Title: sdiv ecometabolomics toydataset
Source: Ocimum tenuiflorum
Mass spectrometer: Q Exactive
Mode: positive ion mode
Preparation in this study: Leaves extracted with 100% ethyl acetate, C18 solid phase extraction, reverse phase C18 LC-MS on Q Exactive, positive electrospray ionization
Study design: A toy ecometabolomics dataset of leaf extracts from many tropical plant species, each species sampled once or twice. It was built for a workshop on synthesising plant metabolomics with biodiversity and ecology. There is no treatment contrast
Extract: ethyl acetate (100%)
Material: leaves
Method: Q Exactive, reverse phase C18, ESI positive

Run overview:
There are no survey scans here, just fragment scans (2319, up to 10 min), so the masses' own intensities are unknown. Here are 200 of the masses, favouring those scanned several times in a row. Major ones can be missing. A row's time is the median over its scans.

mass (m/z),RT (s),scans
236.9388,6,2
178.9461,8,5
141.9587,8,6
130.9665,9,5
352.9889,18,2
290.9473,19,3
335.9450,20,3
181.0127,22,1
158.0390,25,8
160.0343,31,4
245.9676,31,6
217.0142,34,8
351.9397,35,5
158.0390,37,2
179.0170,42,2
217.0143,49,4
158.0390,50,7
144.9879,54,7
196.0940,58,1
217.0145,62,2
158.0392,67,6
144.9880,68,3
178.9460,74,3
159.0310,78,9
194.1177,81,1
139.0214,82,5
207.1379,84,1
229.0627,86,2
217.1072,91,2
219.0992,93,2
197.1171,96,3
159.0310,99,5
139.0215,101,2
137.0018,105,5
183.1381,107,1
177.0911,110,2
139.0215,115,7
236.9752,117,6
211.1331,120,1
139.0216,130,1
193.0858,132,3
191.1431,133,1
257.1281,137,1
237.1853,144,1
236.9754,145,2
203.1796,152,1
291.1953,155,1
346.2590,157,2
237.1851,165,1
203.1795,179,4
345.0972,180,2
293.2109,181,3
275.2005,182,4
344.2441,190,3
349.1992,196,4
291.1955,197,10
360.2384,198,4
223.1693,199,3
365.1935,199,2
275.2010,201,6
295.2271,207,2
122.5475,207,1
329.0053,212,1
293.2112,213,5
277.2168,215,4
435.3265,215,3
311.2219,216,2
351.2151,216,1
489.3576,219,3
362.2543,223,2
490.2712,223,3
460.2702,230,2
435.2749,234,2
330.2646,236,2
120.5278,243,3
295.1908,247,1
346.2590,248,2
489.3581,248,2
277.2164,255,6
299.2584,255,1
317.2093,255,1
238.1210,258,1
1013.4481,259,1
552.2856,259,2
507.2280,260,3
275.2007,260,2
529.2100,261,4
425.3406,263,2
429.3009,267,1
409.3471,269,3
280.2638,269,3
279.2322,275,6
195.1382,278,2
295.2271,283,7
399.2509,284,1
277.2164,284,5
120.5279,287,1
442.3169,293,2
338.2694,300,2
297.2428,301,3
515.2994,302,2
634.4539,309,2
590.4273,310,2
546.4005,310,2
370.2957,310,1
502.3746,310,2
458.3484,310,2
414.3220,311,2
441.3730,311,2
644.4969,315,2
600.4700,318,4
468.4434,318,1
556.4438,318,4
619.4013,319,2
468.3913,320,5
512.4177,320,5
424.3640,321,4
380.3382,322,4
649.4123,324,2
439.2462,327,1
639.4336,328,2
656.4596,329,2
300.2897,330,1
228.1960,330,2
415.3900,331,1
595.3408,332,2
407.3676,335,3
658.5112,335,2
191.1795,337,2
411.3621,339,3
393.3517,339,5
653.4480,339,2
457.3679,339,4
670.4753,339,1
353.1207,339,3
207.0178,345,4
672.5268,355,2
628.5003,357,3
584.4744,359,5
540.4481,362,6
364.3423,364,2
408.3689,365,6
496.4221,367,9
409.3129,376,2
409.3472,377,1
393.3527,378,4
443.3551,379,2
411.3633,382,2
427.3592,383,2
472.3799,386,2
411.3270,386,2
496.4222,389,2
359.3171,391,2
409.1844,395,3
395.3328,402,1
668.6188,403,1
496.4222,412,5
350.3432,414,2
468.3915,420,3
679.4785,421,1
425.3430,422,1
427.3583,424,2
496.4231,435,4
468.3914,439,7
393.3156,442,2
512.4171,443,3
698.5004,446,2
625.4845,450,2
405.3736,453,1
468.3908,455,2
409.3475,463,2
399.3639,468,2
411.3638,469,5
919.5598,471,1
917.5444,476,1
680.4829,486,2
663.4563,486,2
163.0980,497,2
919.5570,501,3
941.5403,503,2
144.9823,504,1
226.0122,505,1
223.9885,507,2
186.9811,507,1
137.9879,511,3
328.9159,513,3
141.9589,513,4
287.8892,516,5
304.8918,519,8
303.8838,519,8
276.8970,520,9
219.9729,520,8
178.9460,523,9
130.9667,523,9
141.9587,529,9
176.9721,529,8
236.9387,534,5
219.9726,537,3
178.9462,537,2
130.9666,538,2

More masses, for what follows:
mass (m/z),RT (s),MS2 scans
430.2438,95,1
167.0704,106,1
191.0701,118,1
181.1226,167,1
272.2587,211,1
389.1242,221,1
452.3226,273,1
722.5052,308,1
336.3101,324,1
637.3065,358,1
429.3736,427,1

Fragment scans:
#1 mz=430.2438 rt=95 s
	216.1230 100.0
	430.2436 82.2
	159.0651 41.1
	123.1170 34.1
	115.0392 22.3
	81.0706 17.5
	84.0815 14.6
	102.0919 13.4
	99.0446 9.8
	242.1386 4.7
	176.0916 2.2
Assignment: [M+H]+ of C21H35NO8, probably COC(=O)CCC(=O)OCCN1C(C)(C)CC(OC(=O)CCC(=O)OC)CC1(C)C. Estimated probability 0.77. Class: Carboxylic acids and derivatives.
Candidates for C21H35NO8 [M+H]+, with the chance of each:
- COC(=O)CCC(=O)OCCN1C(C)(C)CC(OC(=O)CCC(=O)OC)CC1(C)C: 77%
- not listed: 23%
Peaks:
- 81.0706 = C6H9+
- 84.0815 = C5H10N+ tetrahydropyridinium (piperidine type)
- 99.0446 = C5H7O2+
- 102.0919 = C5H12NO+
- 115.0392 = C5H7O3+ (*C(=O)CCC(=O)OC)
- 123.1170 = C9H15+
- 159.0651 = C7H11O4+ (*CCOC(=O)CCC(=O)OC)
- 216.1230 = C10H18NO4+
- 242.1386 = C12H20NO4+
- 430.2436 = C21H36NO8+ precursor

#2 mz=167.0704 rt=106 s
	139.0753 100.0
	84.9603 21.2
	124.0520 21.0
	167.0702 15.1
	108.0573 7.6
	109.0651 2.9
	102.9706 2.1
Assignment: C9H10O3, seen as [M+H]+. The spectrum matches 3,4-Dimethoxybenzaldehyde, COc1ccc(C=O)cc1OC (MSI level 2).
Peaks:
- 109.0651 = C7H9O+ (loss of C2H2O2)
- 124.0520 = C7H8O2+•
- 139.0753 = C8H11O2+ (loss of CO)
- 167.0702 = C9H11O3+ precursor

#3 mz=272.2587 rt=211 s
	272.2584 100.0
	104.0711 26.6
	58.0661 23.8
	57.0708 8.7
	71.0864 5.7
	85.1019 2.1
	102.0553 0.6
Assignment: [M+H]+ of C16H33NO2; probably 2-(Dodecyldimethylammonio)acetate, CCCCCCCCCCCC[N+](C)(C)CC(=O)[O-] or a near isomer. Estimated probability 0.82. Class: Carboxylic acids and derivatives.
Peaks:
- 57.0708 = C4H9+
- 58.0661 = C3H8N+
- 71.0864 = C5H11+
- 85.1019 = C6H13+
- 104.0711 = C4H10NO2+
- 272.2584 = C16H34NO2+ precursor

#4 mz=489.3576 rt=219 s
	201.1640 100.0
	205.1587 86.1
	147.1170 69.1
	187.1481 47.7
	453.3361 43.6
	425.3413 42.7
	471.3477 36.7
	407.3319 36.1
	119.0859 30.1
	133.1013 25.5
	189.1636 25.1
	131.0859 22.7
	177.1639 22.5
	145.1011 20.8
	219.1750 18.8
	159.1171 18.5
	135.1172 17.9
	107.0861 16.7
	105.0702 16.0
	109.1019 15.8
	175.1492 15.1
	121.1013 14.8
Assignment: euscaphic acid, CC1CCC2(C(=O)O)CCC3(C)C(=CCC4C5(C)CC(O)C(O)C(C)(C)C5CCC43C)C2C1(C)O or a close isomer (C30H48O5, [M+H]+). Estimated probability 0.92. Class: Prenol lipids.
Candidates for C30H48O5 [M+H]+, with the chance of each:
- euscaphic acid, CC1CCC2(C(=O)O)CCC3(C)C(=CCC4C5(C)CC(O)C(O)C(C)(C)C5CCC43C)C2C1(C)O: 49%
- arjunic acid, CC1(C)CCC2(C(=O)O)CCC3(C)C(=CCC4C5(C)CC(O)C(O)C(C)(C)C5CCC43C)C2C1O: 7%
- CC(C(=O)O)C1(O)CCC2C3=CCC4C5(C)CC(O)C(O)C(C)(C)C5CCC4(C)C3(C)CCC21C: 4%
- CC1(C)CCC2(C(=O)O)CCC3(C)C(=CCC4C5(C)CC(O)C(O)C(C)(C)C5CCC43C)C2(O)C1: 4%
- not listed: 36%
Peaks:
- 105.0702 = C8H9+
- 107.0861 = C8H11+
- 109.1019 = C8H13+
- 119.0859 = C9H11+
- 121.1013 = C9H13+
- 131.0859 = C10H11+
- 133.1013 = C10H13+
- 135.1172 = C10H15+
- 145.1011 = C11H13+
- 147.1170 = C11H15+
- 159.1171 = C12H15+
- 175.1492 = C13H19+
- 177.1639 = C13H21+
- 187.1481 = C14H19+
- 189.1636 = C14H21+
- 201.1640 = C15H21+
- 205.1587 = C14H21O+
- 219.1750 = C15H23O+
- 407.3319 = C29H43O+
- 425.3413 = C29H45O2+ (loss of CH2O2 + H2O)
- 453.3361 = C30H45O3+ (loss of 2 H2O)
- 471.3477 = C30H47O4+ (loss of H2O)

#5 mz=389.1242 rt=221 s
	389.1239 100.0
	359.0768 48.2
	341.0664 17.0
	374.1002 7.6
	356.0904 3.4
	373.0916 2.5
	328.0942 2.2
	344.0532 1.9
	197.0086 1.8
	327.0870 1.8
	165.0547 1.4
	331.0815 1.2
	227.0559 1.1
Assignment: [M+H]+ of 5-Demethylnobiletin (C20H20O8); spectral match. COc1ccc(-c2cc(=O)c3c(O)c(OC)c(OC)c(OC)c3o2)cc1OC.
Peaks:
- 227.0559 = C10H11O6+
- 327.0870 = C18H15O6+ (loss of C2H6O2)
- 341.0664 = C18H13O7+
- 359.0768 = C18H15O8+ (loss of C2H6)
- 373.0916 = C19H17O8+ (loss of CH4)
- 374.1002 = C19H18O8+•
- 389.1239 = C20H21O8+ precursor

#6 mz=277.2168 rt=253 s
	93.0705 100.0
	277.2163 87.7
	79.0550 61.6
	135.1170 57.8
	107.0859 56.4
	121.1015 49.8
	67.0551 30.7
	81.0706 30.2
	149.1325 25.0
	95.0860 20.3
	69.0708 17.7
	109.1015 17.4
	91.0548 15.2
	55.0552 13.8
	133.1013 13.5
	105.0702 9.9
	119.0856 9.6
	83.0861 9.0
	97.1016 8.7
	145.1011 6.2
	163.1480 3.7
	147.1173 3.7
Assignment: C18H30O3, seen as [M+H-H2O]+: FA 18:3;O. Only the carbons, unsaturation and extra oxygens of the chain are known. Belongs to fatty acid.
Peaks:
- 55.0552 = C4H7+
- 67.0551 = C5H7+
- 69.0708 = C5H9+
- 79.0550 = C6H7+
- 81.0706 = C6H9+
- 83.0861 = C6H11+
- 91.0548 = C7H7+
- 93.0705 = C7H9+
- 95.0860 = C7H11+
- 97.1016 = C7H13+
- 105.0702 = C8H9+
- 107.0859 = C8H11+
- 109.1015 = C8H13+
- 119.0856 = C9H11+
- 121.1015 = C9H13+
- 133.1013 = C10H13+
- 135.1170 = C10H15+
- 145.1011 = C11H13+
- 147.1173 = C11H15+
- 149.1325 = C11H17+
- 163.1480 = C12H19+
- 277.2163 = C18H29O2+ precursor

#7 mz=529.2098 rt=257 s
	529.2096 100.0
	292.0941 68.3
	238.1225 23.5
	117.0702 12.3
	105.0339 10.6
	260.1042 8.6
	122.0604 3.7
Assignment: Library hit: Asperphenamate; C32H30N2O4; [M+Na]+; O=C(NC(COC(=O)C(Cc1ccccc1)NC(=O)c1ccccc1)Cc1ccccc1)c1ccccc1.
Peaks:
- 105.0339 = C7H5O+ benzoyl
- 117.0702 = C9H9+
- 122.0604 = C7H8NO+ (*NC(=O)c1ccccc1)
- 238.1225 = C16H16NO+ (*CC(Cc1ccccc1)NC(=O)c1ccccc1)
- 260.1042 = C16H15NNaO+
- 292.0941 = C16H15NNaO3+
- 529.2096 = C32H30N2NaO4+ precursor

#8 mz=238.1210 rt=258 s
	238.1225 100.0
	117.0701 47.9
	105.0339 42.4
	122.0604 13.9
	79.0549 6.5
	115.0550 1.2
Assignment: [M+H]+ of C16H15NO; best candidate, uncertain: N-(2,3-dihydro-1H-inden-2-yl)benzamide, O=C(NC1Cc2ccccc2C1)c1ccccc1. Estimated probability 0.68.
Candidates for C16H15NO [M+H]+, with the chance of each:
- N-(2,3-dihydro-1H-inden-2-yl)benzamide, O=C(NC1Cc2ccccc2C1)c1ccccc1: 68%
- not listed: 32%
Peaks:
- 79.0549 = C6H7+
- 105.0339 = C7H5O+
- 117.0701 = C9H9+
- 122.0604 = C7H8NO+
- 238.1225 = C16H16NO+ precursor

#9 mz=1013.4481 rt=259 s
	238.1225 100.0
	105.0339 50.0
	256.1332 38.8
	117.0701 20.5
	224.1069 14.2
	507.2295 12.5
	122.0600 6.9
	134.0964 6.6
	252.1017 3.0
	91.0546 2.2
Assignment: [2M+H]+ of C32H30N2O4; best candidate, uncertain: Asperphenamate, O=C(NC(COC(=O)C(Cc1ccccc1)NC(=O)c1ccccc1)Cc1ccccc1)c1ccccc1. Estimated probability 0.62. Class: Carboxylic acids and derivatives. This ion alone may not settle the call.
Peaks:
- 105.0339 = C7H5O+
- 117.0701 = C9H9+
- 122.0600 = C7H8NO+
- 134.0964 = C9H12N+
- 224.1069 = C15H14NO+
- 238.1225 = C16H16NO+
- 256.1332 = C16H18NO2+
- 507.2295 = C32H31N2O4+

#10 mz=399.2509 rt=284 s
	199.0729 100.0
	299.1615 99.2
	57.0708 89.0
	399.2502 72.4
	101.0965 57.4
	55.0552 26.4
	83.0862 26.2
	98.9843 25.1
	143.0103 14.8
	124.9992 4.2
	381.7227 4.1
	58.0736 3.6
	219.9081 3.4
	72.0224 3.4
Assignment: [M+H]+ of C18H39O7P: Tri(butoxyethyl)phosphate, CCCCOCCOP(=O)(OCCOCCCC)OCCOCCCC. Estimated probability 0.97. Class: Organic phosphoric acids and derivatives.
Candidates for C18H39O7P [M+H]+, with the chance of each:
- Tri(butoxyethyl)phosphate, CCCCOCCOP(=O)(OCCOCCCC)OCCOCCCC: 97%
- not listed: 3%
Peaks:
- 55.0552 = C4H7+
- 57.0708 = C4H9+ (*CCCC)
- 83.0862 = C6H11+
- 98.9843 = H4O4P+
- 101.0965 = C6H13O+ (*CCOCCCC)
- 124.9992 = C2H6O4P+
- 143.0103 = C2H8O5P+
- 199.0729 = C6H16O5P+
- 299.1615 = C12H28O6P+ (*OP(=O)(OCCOCCCC)OCCOCCCC)
- 399.2502 = C18H40O7P+ precursor

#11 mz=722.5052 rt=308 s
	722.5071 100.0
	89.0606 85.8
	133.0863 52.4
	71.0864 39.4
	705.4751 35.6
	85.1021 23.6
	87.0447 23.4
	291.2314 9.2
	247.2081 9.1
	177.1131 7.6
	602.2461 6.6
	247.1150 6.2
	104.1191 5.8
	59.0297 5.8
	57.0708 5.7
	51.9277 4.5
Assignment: Tentatively CCCCCCCCCc1ccc(OCCOCCOCCOCCOCCOCCOCCOCCOCCOCCOCCO)cc1 or a related isomer (C37H68O12, [M+NH4]+). Estimated probability 0.52. Class: Phenol ethers.
Candidates for C37H68O12 [M+NH4]+, with the chance of each:
- CCCCCCCCCc1ccc(OCCOCCOCCOCCOCCOCCOCCOCCOCCOCCOCCO)cc1: 37%
- CCCCCCC(C)(C)c1ccc(OCCOCCOCCOCCOCCOCCOCCOCCOCCOCCOCCO)cc1: 11%
- CCC(C)CCC(CC)c1ccc(OCCOCCOCCOCCOCCOCCOCCOCCOCCOCCOCCO)cc1: 6%
- not listed: 46%
Peaks:
- 57.0708 = C4H9+
- 71.0864 = C5H11+
- 85.1021 = C6H13+
- 87.0447 = C4H7O2+
- 89.0606 = C4H9O2+
- 133.0863 = C6H13O3+
- 177.1131 = C8H17O4+
- 291.2314 = C19H31O2+
- 722.5071 = C37H72NO12+ precursor

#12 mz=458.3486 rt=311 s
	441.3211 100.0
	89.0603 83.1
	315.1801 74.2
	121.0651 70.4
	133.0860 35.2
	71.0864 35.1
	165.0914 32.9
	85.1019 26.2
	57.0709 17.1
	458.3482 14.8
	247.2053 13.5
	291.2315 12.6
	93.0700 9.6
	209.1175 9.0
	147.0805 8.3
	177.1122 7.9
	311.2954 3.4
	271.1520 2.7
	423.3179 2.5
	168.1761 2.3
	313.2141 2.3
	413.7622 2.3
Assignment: Tentatively CCCCCCC(C)(C)c1ccc(OCCOCCOCCOCCOCCO)cc1 or a related isomer (C25H44O6, [M+NH4]+). Estimated probability 0.52.
Candidates for C25H44O6 [M+NH4]+, with the chance of each:
- CCCCCCC(C)(C)c1ccc(OCCOCCOCCOCCOCCO)cc1: 40%
- CCCCCCCCCc1ccc(OCCOCCOCCOCCOCCO)cc1: 12%
- CCC(C)CCC(CC)c1ccc(OCCOCCOCCOCCOCCO)cc1: 3%
- not listed: 45%
Peaks:
- 57.0709 = C4H9+
- 71.0864 = C5H11+
- 85.1019 = C6H13+
- 93.0700 = C7H9+
- 121.0651 = C8H9O+
- 147.0805 = C10H11O+
- 165.0914 = C10H13O2+
- 209.1175 = C12H17O3+
- 247.2053 = C17H27O+
- 315.1801 = C16H27O6+
- 441.3211 = C25H45O6+ (loss of NH3)
- 458.3482 = C25H48NO6+ precursor

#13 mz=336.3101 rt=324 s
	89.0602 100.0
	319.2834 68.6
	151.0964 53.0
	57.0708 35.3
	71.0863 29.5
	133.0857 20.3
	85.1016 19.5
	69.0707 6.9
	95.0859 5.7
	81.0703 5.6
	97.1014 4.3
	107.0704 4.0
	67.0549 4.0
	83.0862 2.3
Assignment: [M+NH4]+ of C18H38O4; probably Triethylene Glycol Monododecyl Ether, CCCCCCCCCCCCOCCOCCOCCO or a near isomer. Estimated probability 0.79. Class: Organooxygen compounds.
Peaks:
- 57.0708 = C4H9+
- 69.0707 = C5H9+
- 71.0863 = C5H11+
- 81.0703 = C6H9+
- 85.1016 = C6H13+
- 95.0859 = C7H11+
- 97.1014 = C7H13+
- 107.0704 = C4H11O3+
- 151.0964 = C6H15O4+

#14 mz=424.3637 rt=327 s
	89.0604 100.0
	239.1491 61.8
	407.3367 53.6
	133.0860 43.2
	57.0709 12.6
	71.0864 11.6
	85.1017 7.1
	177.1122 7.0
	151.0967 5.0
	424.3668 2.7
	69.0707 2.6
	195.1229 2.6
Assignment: Laureth-5, CCCCCCCCCCCCOCCOCCOCCOCCOCCO or a close isomer (C22H46O6, [M+NH4]+). Estimated probability 0.92. Class: Organooxygen compounds.
Candidates for C22H46O6 [M+NH4]+, with the chance of each:
- Laureth-5, CCCCCCCCCCCCOCCOCCOCCOCCOCCO: 45%
- not listed: 55%
Peaks:
- 57.0709 = C4H9+
- 71.0864 = C5H11+
- 85.1017 = C6H13+
- 151.0967 = C6H15O4+
- 239.1491 = C10H23O6+
- 407.3367 = C22H47O6+ (loss of NH3)
- 424.3668 = C22H50NO6+ precursor

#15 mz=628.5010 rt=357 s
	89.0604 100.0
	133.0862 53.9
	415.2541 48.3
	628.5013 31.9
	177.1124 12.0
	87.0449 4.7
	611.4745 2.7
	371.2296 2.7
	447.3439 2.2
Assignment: Tentatively CCCCCCCCCCCCCCOCCOCCOCCOCCOCCOCCOCCOCCOCCO or a related isomer (C32H66O10, [M+NH4]+). Estimated probability 0.66.
Peaks:
- 87.0449 = C4H7O2+
- 89.0604 = C4H9O2+
- 133.0862 = C6H13O3+
- 177.1124 = C8H17O4+
- 415.2541 = C18H39O10+
- 628.5013 = C32H70NO10+ precursor

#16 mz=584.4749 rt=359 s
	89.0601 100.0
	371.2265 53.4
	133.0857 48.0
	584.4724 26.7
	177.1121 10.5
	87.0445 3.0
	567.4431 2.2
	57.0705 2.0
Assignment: Tentatively CCCCCCCCCCCCCCOCCOCCOCCOCCOCCOCCOCCOCCO or a related isomer (C30H62O9, [M+NH4]+). Estimated probability 0.60.
Peaks:
- 89.0601 = C4H9O2+
- 133.0857 = C6H13O3+
- 177.1121 = C8H17O4+
- 584.4724 = C30H66NO9+ precursor

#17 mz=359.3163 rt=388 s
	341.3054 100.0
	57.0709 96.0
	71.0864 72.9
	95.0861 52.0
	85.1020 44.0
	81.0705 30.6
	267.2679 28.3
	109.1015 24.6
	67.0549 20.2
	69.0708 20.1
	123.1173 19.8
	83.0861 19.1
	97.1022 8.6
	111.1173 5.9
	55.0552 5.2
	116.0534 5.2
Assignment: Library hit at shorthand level: MG 18:0 | C21H42O4 | [M+H]+.
Peaks:
- 55.0552 = C4H7+
- 57.0709 = C4H9+
- 67.0549 = C5H7+
- 69.0708 = C5H9+
- 71.0864 = C5H11+
- 81.0705 = C6H9+
- 83.0861 = C6H11+
- 85.1020 = C6H13+
- 95.0861 = C7H11+
- 97.1022 = C7H13+
- 109.1015 = C8H13+
- 111.1173 = C8H15+
- 123.1173 = C9H15+
- 267.2679 = C18H35O+ (loss of C3H8O3)
- 341.3054 = C21H41O3+ (loss of H2O)

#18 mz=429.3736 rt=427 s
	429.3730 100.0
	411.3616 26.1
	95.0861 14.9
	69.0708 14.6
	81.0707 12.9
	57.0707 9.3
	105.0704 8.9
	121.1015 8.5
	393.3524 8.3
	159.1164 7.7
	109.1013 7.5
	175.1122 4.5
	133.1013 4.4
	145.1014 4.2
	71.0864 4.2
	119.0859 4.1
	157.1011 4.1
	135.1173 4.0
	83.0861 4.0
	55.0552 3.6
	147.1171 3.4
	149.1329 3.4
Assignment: Tentatively CCC(CCC(C)C1CCC2C3C(=O)C=C4CC(O)CCC4(C)C3CCC12C)C(C)C or a related isomer (C29H48O2, [M+H]+). Estimated probability 0.51. Class: Steroids and steroid derivatives.
Candidates for C29H48O2 [M+H]+, with the chance of each:
- CCC(CCC(C)C1CCC2C3C(=O)C=C4CC(O)CCC4(C)C3CCC12C)C(C)C: 46%
- Stigmastane-3,6-dione, CCC(CCC(C)C1CCC2C3CC(=O)C4CC(=O)CCC4(C)C3CCC12C)C(C)C: 8%
- CCC(CCC(C)C1CCC2C3C(C=O)=C4CC(O)CCC4(C)C3CCC12C)C(C)C: 4%
- CCC(CCC(C)C1CCC2C3C(=O)C(=O)C4CCCCC4(C)C3CCC12C)C(C)C: 3%
- not listed: 39%
Peaks:
- 55.0552 = C4H7+
- 57.0707 = C4H9+
- 69.0708 = C5H9+
- 71.0864 = C5H11+
- 81.0707 = C6H9+
- 83.0861 = C6H11+
- 95.0861 = C7H11+
- 105.0704 = C8H9+
- 109.1013 = C8H13+
- 119.0859 = C9H11+
- 121.1015 = C9H13+
- 133.1013 = C10H13+
- 135.1173 = C10H15+
- 145.1014 = C11H13+
- 147.1171 = C11H15+
- 149.1329 = C11H17+
- 157.1011 = C12H13+
- 159.1164 = C12H15+
- 175.1122 = C12H15O+
- 393.3524 = C29H45+ (loss of 2 H2O)
- 411.3616 = C29H47O+ (loss of H2O)
- 429.3730 = C29H49O2+ precursor

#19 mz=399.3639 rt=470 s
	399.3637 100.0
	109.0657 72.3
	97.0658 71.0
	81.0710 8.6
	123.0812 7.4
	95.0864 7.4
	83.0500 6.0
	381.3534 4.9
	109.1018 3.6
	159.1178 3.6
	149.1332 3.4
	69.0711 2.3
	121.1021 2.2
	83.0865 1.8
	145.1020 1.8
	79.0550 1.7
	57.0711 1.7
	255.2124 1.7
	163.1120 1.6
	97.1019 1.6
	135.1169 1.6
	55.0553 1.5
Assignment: [M+H]+ of C28H46O; best candidate, uncertain: campest-4-en-3-one, CC(C)C(C)CCC(C)C1CCC2C3CCC4=CC(=O)CCC4(C)C3CCC12C. Estimated probability 0.70. Class: Steroids and steroid derivatives.
Candidates for C28H46O [M+H]+, with the chance of each:
- campest-4-en-3-one, CC(C)C(C)CCC(C)C1CCC2C3CCC4=CC(=O)CCC4(C)C3CCC12C: 70%
- CCC(C)CCCC(C)C1CCC2C3CCC4=CC(=O)CCC4(C)C3CCC12C: 3%
- not listed: 27%
Peaks:
- 81.0710 = C6H9+
- 83.0500 = C5H7O+
- 95.0864 = C7H11+
- 97.0658 = C6H9O+
- 109.0657 = C7H9O+
- 109.1018 = C8H13+
- 123.0812 = C8H11O+
- 149.1332 = C11H17+
- 159.1178 = C12H15+
- 381.3534 = C28H45+ (loss of H2O)
- 399.3637 = C28H47O+ precursor

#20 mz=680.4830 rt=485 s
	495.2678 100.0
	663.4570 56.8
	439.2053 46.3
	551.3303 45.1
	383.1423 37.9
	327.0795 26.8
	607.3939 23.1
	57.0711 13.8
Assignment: [M+NH4]+ of C42H63O4P, probably Tris(2,4-di-tert-butylphenyl)phosphate, CC(C)(C)c1ccc(OP(=O)(Oc2ccc(C(C)(C)C)cc2C(C)(C)C)Oc2ccc(C(C)(C)C)cc2C(C)(C)C)c(C(C)(C)C)c1. Estimated probability 0.84.
Candidates for C42H63O4P [M+NH4]+, with the chance of each:
- Tris(2,4-di-tert-butylphenyl)phosphate, CC(C)(C)c1ccc(OP(=O)(Oc2ccc(C(C)(C)C)cc2C(C)(C)C)Oc2ccc(C(C)(C)C)cc2C(C)(C)C)c(C(C)(C)C)c1: 84%
- not listed: 16%
Peaks:
- 327.0795 = C18H16O4P+
- 383.1423 = C22H24O4P+
- 439.2053 = C26H32O4P+
- 495.2678 = C30H40O4P+
- 551.3303 = C34H48O4P+
- 607.3939 = C38H56O4P+ (loss of C4H11N)
- 663.4570 = C42H64O4P+ (loss of NH3)

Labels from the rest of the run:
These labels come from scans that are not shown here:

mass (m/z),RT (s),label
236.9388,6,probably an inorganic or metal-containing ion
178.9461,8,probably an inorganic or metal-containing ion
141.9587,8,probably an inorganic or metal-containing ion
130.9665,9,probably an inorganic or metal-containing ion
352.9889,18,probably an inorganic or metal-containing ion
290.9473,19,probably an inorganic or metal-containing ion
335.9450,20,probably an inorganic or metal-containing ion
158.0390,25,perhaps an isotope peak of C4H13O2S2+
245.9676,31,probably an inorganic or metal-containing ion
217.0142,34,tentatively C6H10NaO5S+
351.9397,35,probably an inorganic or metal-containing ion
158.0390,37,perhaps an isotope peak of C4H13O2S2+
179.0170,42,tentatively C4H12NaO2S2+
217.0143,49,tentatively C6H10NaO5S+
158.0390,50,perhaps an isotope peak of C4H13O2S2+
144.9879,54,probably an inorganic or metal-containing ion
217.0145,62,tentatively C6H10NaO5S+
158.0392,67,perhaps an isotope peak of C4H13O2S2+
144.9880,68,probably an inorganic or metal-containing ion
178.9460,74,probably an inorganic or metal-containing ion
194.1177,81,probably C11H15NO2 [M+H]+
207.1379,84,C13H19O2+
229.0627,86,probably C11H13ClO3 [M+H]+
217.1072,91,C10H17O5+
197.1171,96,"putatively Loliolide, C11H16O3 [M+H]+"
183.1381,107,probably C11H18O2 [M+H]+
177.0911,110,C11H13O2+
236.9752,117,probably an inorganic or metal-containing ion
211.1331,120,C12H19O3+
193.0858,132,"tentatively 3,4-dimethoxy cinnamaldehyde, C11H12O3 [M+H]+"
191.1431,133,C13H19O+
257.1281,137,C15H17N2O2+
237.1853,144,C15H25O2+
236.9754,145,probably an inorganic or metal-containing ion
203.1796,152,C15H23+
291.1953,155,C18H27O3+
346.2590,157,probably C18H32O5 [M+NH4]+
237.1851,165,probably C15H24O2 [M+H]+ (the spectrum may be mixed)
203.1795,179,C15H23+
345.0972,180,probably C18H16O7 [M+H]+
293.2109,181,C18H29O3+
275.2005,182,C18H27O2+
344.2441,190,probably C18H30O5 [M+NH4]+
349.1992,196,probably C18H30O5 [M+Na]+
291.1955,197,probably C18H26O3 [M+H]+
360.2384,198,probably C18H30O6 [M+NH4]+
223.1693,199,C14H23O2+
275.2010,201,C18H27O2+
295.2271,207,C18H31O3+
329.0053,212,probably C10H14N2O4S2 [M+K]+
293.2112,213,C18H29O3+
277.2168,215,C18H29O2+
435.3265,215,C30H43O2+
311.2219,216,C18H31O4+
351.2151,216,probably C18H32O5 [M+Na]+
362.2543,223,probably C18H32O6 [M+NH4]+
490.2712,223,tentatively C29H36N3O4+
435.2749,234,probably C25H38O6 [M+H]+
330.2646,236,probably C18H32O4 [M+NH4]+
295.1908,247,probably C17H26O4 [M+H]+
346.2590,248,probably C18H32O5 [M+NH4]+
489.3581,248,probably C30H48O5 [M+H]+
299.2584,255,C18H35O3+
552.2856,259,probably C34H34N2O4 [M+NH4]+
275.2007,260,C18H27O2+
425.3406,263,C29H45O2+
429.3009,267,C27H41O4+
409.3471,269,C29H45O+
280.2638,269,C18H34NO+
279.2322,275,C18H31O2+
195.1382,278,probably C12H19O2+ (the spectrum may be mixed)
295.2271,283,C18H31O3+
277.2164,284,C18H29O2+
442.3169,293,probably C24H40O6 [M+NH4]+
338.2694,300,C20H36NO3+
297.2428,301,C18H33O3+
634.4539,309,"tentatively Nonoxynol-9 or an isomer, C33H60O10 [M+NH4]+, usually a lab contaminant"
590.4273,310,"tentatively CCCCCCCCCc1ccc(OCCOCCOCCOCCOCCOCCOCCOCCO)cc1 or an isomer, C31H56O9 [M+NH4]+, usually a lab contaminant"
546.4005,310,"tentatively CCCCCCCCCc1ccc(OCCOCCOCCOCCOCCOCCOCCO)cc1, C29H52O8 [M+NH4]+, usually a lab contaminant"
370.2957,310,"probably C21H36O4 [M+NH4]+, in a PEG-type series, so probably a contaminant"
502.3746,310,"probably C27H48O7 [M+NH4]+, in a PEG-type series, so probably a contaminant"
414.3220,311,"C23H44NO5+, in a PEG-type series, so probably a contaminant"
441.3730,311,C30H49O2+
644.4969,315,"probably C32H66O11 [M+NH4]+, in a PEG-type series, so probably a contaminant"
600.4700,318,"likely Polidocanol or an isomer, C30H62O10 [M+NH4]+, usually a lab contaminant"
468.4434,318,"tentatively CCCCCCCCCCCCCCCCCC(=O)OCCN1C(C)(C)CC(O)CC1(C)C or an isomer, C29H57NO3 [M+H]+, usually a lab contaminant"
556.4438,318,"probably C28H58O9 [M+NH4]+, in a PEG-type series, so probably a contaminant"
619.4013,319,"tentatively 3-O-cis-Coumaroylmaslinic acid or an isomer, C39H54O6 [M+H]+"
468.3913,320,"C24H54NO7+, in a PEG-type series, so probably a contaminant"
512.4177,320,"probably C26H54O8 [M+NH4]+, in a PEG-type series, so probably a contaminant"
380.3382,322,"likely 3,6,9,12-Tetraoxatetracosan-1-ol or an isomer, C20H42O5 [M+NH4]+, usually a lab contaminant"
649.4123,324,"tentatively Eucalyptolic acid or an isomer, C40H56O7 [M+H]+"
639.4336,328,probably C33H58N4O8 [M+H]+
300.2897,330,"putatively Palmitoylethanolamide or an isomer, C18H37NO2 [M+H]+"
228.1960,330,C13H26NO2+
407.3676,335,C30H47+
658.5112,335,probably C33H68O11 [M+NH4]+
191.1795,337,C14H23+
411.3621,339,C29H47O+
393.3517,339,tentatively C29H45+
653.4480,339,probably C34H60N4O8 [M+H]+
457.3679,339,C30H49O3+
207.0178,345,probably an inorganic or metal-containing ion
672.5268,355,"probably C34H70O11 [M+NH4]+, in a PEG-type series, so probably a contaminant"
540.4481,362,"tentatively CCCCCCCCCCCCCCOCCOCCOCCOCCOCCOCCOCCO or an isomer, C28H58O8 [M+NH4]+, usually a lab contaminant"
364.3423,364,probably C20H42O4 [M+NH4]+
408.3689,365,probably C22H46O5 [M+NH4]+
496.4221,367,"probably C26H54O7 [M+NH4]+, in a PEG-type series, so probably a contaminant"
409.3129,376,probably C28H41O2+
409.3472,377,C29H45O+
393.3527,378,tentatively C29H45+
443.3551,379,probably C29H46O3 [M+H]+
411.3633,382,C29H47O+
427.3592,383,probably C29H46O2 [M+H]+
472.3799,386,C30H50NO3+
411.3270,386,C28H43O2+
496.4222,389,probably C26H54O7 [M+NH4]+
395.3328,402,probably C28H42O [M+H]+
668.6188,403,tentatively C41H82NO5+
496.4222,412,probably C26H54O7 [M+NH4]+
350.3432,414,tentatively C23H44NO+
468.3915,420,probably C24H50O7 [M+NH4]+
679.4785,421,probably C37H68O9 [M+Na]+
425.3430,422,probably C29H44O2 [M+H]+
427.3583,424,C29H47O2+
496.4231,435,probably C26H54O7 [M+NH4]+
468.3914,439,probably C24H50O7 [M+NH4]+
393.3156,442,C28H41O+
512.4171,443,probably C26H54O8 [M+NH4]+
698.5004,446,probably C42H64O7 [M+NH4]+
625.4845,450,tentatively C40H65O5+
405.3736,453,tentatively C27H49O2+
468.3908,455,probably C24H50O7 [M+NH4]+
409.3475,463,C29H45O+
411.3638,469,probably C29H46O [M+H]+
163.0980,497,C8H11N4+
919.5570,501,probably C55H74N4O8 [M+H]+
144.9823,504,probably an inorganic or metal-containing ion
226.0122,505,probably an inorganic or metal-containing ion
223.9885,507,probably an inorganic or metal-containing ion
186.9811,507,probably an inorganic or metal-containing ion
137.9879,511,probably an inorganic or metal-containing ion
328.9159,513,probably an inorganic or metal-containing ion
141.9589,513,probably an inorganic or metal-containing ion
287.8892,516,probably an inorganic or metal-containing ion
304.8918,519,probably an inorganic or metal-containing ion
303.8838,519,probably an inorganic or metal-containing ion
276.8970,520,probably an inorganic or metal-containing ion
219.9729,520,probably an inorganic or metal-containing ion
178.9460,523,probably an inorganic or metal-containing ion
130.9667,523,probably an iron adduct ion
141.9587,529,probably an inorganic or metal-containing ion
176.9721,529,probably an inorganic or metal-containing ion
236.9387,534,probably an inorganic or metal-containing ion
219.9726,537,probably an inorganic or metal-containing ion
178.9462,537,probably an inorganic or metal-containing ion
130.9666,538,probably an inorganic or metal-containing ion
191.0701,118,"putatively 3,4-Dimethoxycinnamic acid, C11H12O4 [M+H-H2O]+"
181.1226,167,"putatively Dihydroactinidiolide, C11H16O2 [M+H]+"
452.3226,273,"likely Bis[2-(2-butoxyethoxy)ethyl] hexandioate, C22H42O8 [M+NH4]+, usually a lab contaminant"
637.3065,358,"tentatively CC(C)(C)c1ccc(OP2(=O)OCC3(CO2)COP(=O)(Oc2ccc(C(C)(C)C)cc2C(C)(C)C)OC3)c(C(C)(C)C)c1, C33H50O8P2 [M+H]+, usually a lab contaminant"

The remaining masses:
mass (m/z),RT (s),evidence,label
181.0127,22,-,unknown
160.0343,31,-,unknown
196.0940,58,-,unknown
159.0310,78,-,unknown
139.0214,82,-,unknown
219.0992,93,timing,probably [M+Na]+ of the molecule that gives 197.1171 (putatively Loliolide)
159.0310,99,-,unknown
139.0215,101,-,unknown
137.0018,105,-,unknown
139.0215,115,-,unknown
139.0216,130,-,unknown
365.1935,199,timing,probably [M+Na]+ of the molecule that gives 360.2384 (C18H30O6)
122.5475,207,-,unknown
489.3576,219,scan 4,"euscaphic acid or an isomer, C30H48O5 [M+H]+"
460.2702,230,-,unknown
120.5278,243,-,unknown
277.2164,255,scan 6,"putatively FA 18:3;O, C18H30O3 [M+H-H2O]+"
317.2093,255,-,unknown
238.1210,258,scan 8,"tentatively N-(2,3-dihydro-1H-inden-2-yl)benzamide, C16H15NO [M+H]+"
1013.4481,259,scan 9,"tentatively Asperphenamate, C32H30N2O4 [2M+H]+"
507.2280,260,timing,probably [M+H]+ of the molecule that gives 529.2100 (putatively Asperphenamate)
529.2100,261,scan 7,"putatively Asperphenamate, C32H30N2O4 [M+Na]+"
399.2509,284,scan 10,"Tri(butoxyethyl)phosphate, C18H39O7P [M+H]+, usually a lab contaminant"
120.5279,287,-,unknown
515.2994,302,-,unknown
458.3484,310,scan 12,"tentatively CCCCCCC(C)(C)c1ccc(OCCOCCOCCOCCOCCO)cc1 or an isomer, C25H44O6 [M+NH4]+, usually a lab contaminant"
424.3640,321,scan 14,"Laureth-5 or an isomer, C22H46O6 [M+NH4]+, usually a lab contaminant"
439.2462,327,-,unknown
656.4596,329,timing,probably [M+NH4]+ of the molecule that gives 639.4336 (C33H58N4O8)
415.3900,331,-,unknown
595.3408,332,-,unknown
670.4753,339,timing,probably [M+NH4]+ of the molecule that gives 653.4480 (C34H60N4O8)
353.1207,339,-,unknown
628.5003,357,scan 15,"tentatively CCCCCCCCCCCCCCOCCOCCOCCOCCOCCOCCOCCOCCOCCO or an isomer, C32H66O10 [M+NH4]+, usually a lab contaminant"
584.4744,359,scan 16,"tentatively CCCCCCCCCCCCCCOCCOCCOCCOCCOCCOCCOCCOCCO or an isomer, C30H62O9 [M+NH4]+, usually a lab contaminant"
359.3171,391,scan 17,"putatively MG 18:0, C21H42O4 [M+H]+"
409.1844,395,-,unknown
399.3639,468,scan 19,"tentatively campest-4-en-3-one, C28H46O [M+H]+"
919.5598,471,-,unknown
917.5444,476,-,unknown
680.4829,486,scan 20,"likely Tris(2,4-di-tert-butylphenyl)phosphate, C42H63O4P [M+NH4]+, usually a lab contaminant"
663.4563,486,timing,"probably [M+H]+ of the molecule that gives 680.4829 (likely Tris(2,4-di-tert-butylphenyl)phosphate), usually a lab contaminant"
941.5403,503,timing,probably [M+Na]+ of the molecule that gives 919.5570 (C55H74N4O8)
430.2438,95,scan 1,"likely COC(=O)CCC(=O)OCCN1C(C)(C)CC(OC(=O)CCC(=O)OC)CC1(C)C, C21H35NO8 [M+H]+, usually a lab contaminant"
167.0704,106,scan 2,"putatively 3,4-Dimethoxybenzaldehyde, C9H10O3 [M+H]+"
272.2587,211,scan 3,"likely 2-(Dodecyldimethylammonio)acetate or an isomer, C16H33NO2 [M+H]+, usually a lab contaminant"
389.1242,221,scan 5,"putatively 5-Demethylnobiletin, C20H20O8 [M+H]+"
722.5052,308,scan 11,"tentatively CCCCCCCCCc1ccc(OCCOCCOCCOCCOCCOCCOCCOCCOCCOCCOCCO)cc1 or an isomer, C37H68O12 [M+NH4]+, usually a lab contaminant"
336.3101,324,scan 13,"likely Triethylene Glycol Monododecyl Ether or an isomer, C18H38O4 [M+NH4]+, usually a lab contaminant"
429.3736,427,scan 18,"tentatively CCC(CCC(C)C1CCC2C3C(=O)C=C4CC(O)CCC4(C)C3CCC12C)C(C)C or an isomer, C29H48O2 [M+H]+"

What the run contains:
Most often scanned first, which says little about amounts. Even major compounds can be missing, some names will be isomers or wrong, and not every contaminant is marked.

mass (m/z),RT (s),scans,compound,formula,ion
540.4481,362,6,"tentatively CCCCCCCCCCCCCCOCCOCCOCCOCCOCCOCCOCCO or an isomer, usually a lab contaminant",C28H58O8,[M+NH4]+
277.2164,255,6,putatively FA 18:3;O,C18H30O3,[M+H-H2O]+
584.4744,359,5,"tentatively CCCCCCCCCCCCCCOCCOCCOCCOCCOCCOCCOCCOCCO or an isomer, usually a lab contaminant",C30H62O9,[M+NH4]+
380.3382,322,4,"likely 3,6,9,12-Tetraoxatetracosan-1-ol or an isomer, usually a lab contaminant",C20H42O5,[M+NH4]+
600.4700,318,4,"likely Polidocanol or an isomer, usually a lab contaminant",C30H62O10,[M+NH4]+
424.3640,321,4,"Laureth-5 or an isomer, usually a lab contaminant",C22H46O6,[M+NH4]+
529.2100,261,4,putatively Asperphenamate,C32H30N2O4,[M+Na]+
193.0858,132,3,"tentatively 3,4-dimethoxy cinnamaldehyde",C11H12O3,[M+H]+
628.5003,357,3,"tentatively CCCCCCCCCCCCCCOCCOCCOCCOCCOCCOCCOCCOCCOCCO or an isomer, usually a lab contaminant",C32H66O10,[M+NH4]+
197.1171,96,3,putatively Loliolide,C11H16O3,[M+H]+
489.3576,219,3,euscaphic acid or an isomer,C30H48O5,[M+H]+
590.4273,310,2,"tentatively CCCCCCCCCc1ccc(OCCOCCOCCOCCOCCOCCOCCOCCO)cc1 or an isomer, usually a lab contaminant",C31H56O9,[M+NH4]+
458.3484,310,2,"tentatively CCCCCCC(C)(C)c1ccc(OCCOCCOCCOCCOCCO)cc1 or an isomer, usually a lab contaminant",C25H44O6,[M+NH4]+
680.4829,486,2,"likely Tris(2,4-di-tert-butylphenyl)phosphate, usually a lab contaminant",C42H63O4P,[M+NH4]+
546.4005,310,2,"tentatively CCCCCCCCCc1ccc(OCCOCCOCCOCCOCCOCCOCCO)cc1, usually a lab contaminant",C29H52O8,[M+NH4]+
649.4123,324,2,tentatively Eucalyptolic acid or an isomer,C40H56O7,[M+H]+
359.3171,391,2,putatively MG 18:0,C21H42O4,[M+H]+
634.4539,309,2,"tentatively Nonoxynol-9 or an isomer, usually a lab contaminant",C33H60O10,[M+NH4]+
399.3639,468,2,tentatively campest-4-en-3-one,C28H46O,[M+H]+
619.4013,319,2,tentatively 3-O-cis-Coumaroylmaslinic acid or an isomer,C39H54O6,[M+H]+
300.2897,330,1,putatively Palmitoylethanolamide or an isomer,C18H37NO2,[M+H]+
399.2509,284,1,"Tri(butoxyethyl)phosphate, usually a lab contaminant",C18H39O7P,[M+H]+
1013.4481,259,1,tentatively Asperphenamate,C32H30N2O4,[2M+H]+
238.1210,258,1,"tentatively N-(2,3-dihydro-1H-inden-2-yl)benzamide",C16H15NO,[M+H]+
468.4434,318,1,"tentatively CCCCCCCCCCCCCCCCCC(=O)OCCN1C(C)(C)CC(O)CC1(C)C or an isomer, usually a lab contaminant",C29H57NO3,[M+H]+
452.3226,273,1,"likely Bis[2-(2-butoxyethoxy)ethyl] hexandioate, usually a lab contaminant",C22H42O8,[M+NH4]+
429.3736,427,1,tentatively CCC(CCC(C)C1CCC2C3C(=O)C=C4CC(O)CCC4(C)C3CCC12C)C(C)C or an isomer,C29H48O2,[M+H]+
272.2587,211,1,"likely 2-(Dodecyldimethylammonio)acetate or an isomer, usually a lab contaminant",C16H33NO2,[M+H]+
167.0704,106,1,"putatively 3,4-Dimethoxybenzaldehyde",C9H10O3,[M+H]+
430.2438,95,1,"likely COC(=O)CCC(=O)OCCN1C(C)(C)CC(OC(=O)CCC(=O)OC)CC1(C)C, usually a lab contaminant",C21H35NO8,[M+H]+
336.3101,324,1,"likely Triethylene Glycol Monododecyl Ether or an isomer, usually a lab contaminant",C18H38O4,[M+NH4]+
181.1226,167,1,putatively Dihydroactinidiolide,C11H16O2,[M+H]+
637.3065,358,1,"tentatively CC(C)(C)c1ccc(OP2(=O)OCC3(CO2)COP(=O)(Oc2ccc(C(C)(C)C)cc2C(C)(C)C)OC3)c(C(C)(C)C)c1, usually a lab contaminant",C33H50O8P2,[M+H]+
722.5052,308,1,"tentatively CCCCCCCCCc1ccc(OCCOCCOCCOCCOCCOCCOCCOCCOCCOCCOCCO)cc1 or an isomer, usually a lab contaminant",C37H68O12,[M+NH4]+
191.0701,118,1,"putatively 3,4-Dimethoxycinnamic acid",C11H12O4,[M+H-H2O]+
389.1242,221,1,putatively 5-Demethylnobiletin,C20H20O8,[M+H]+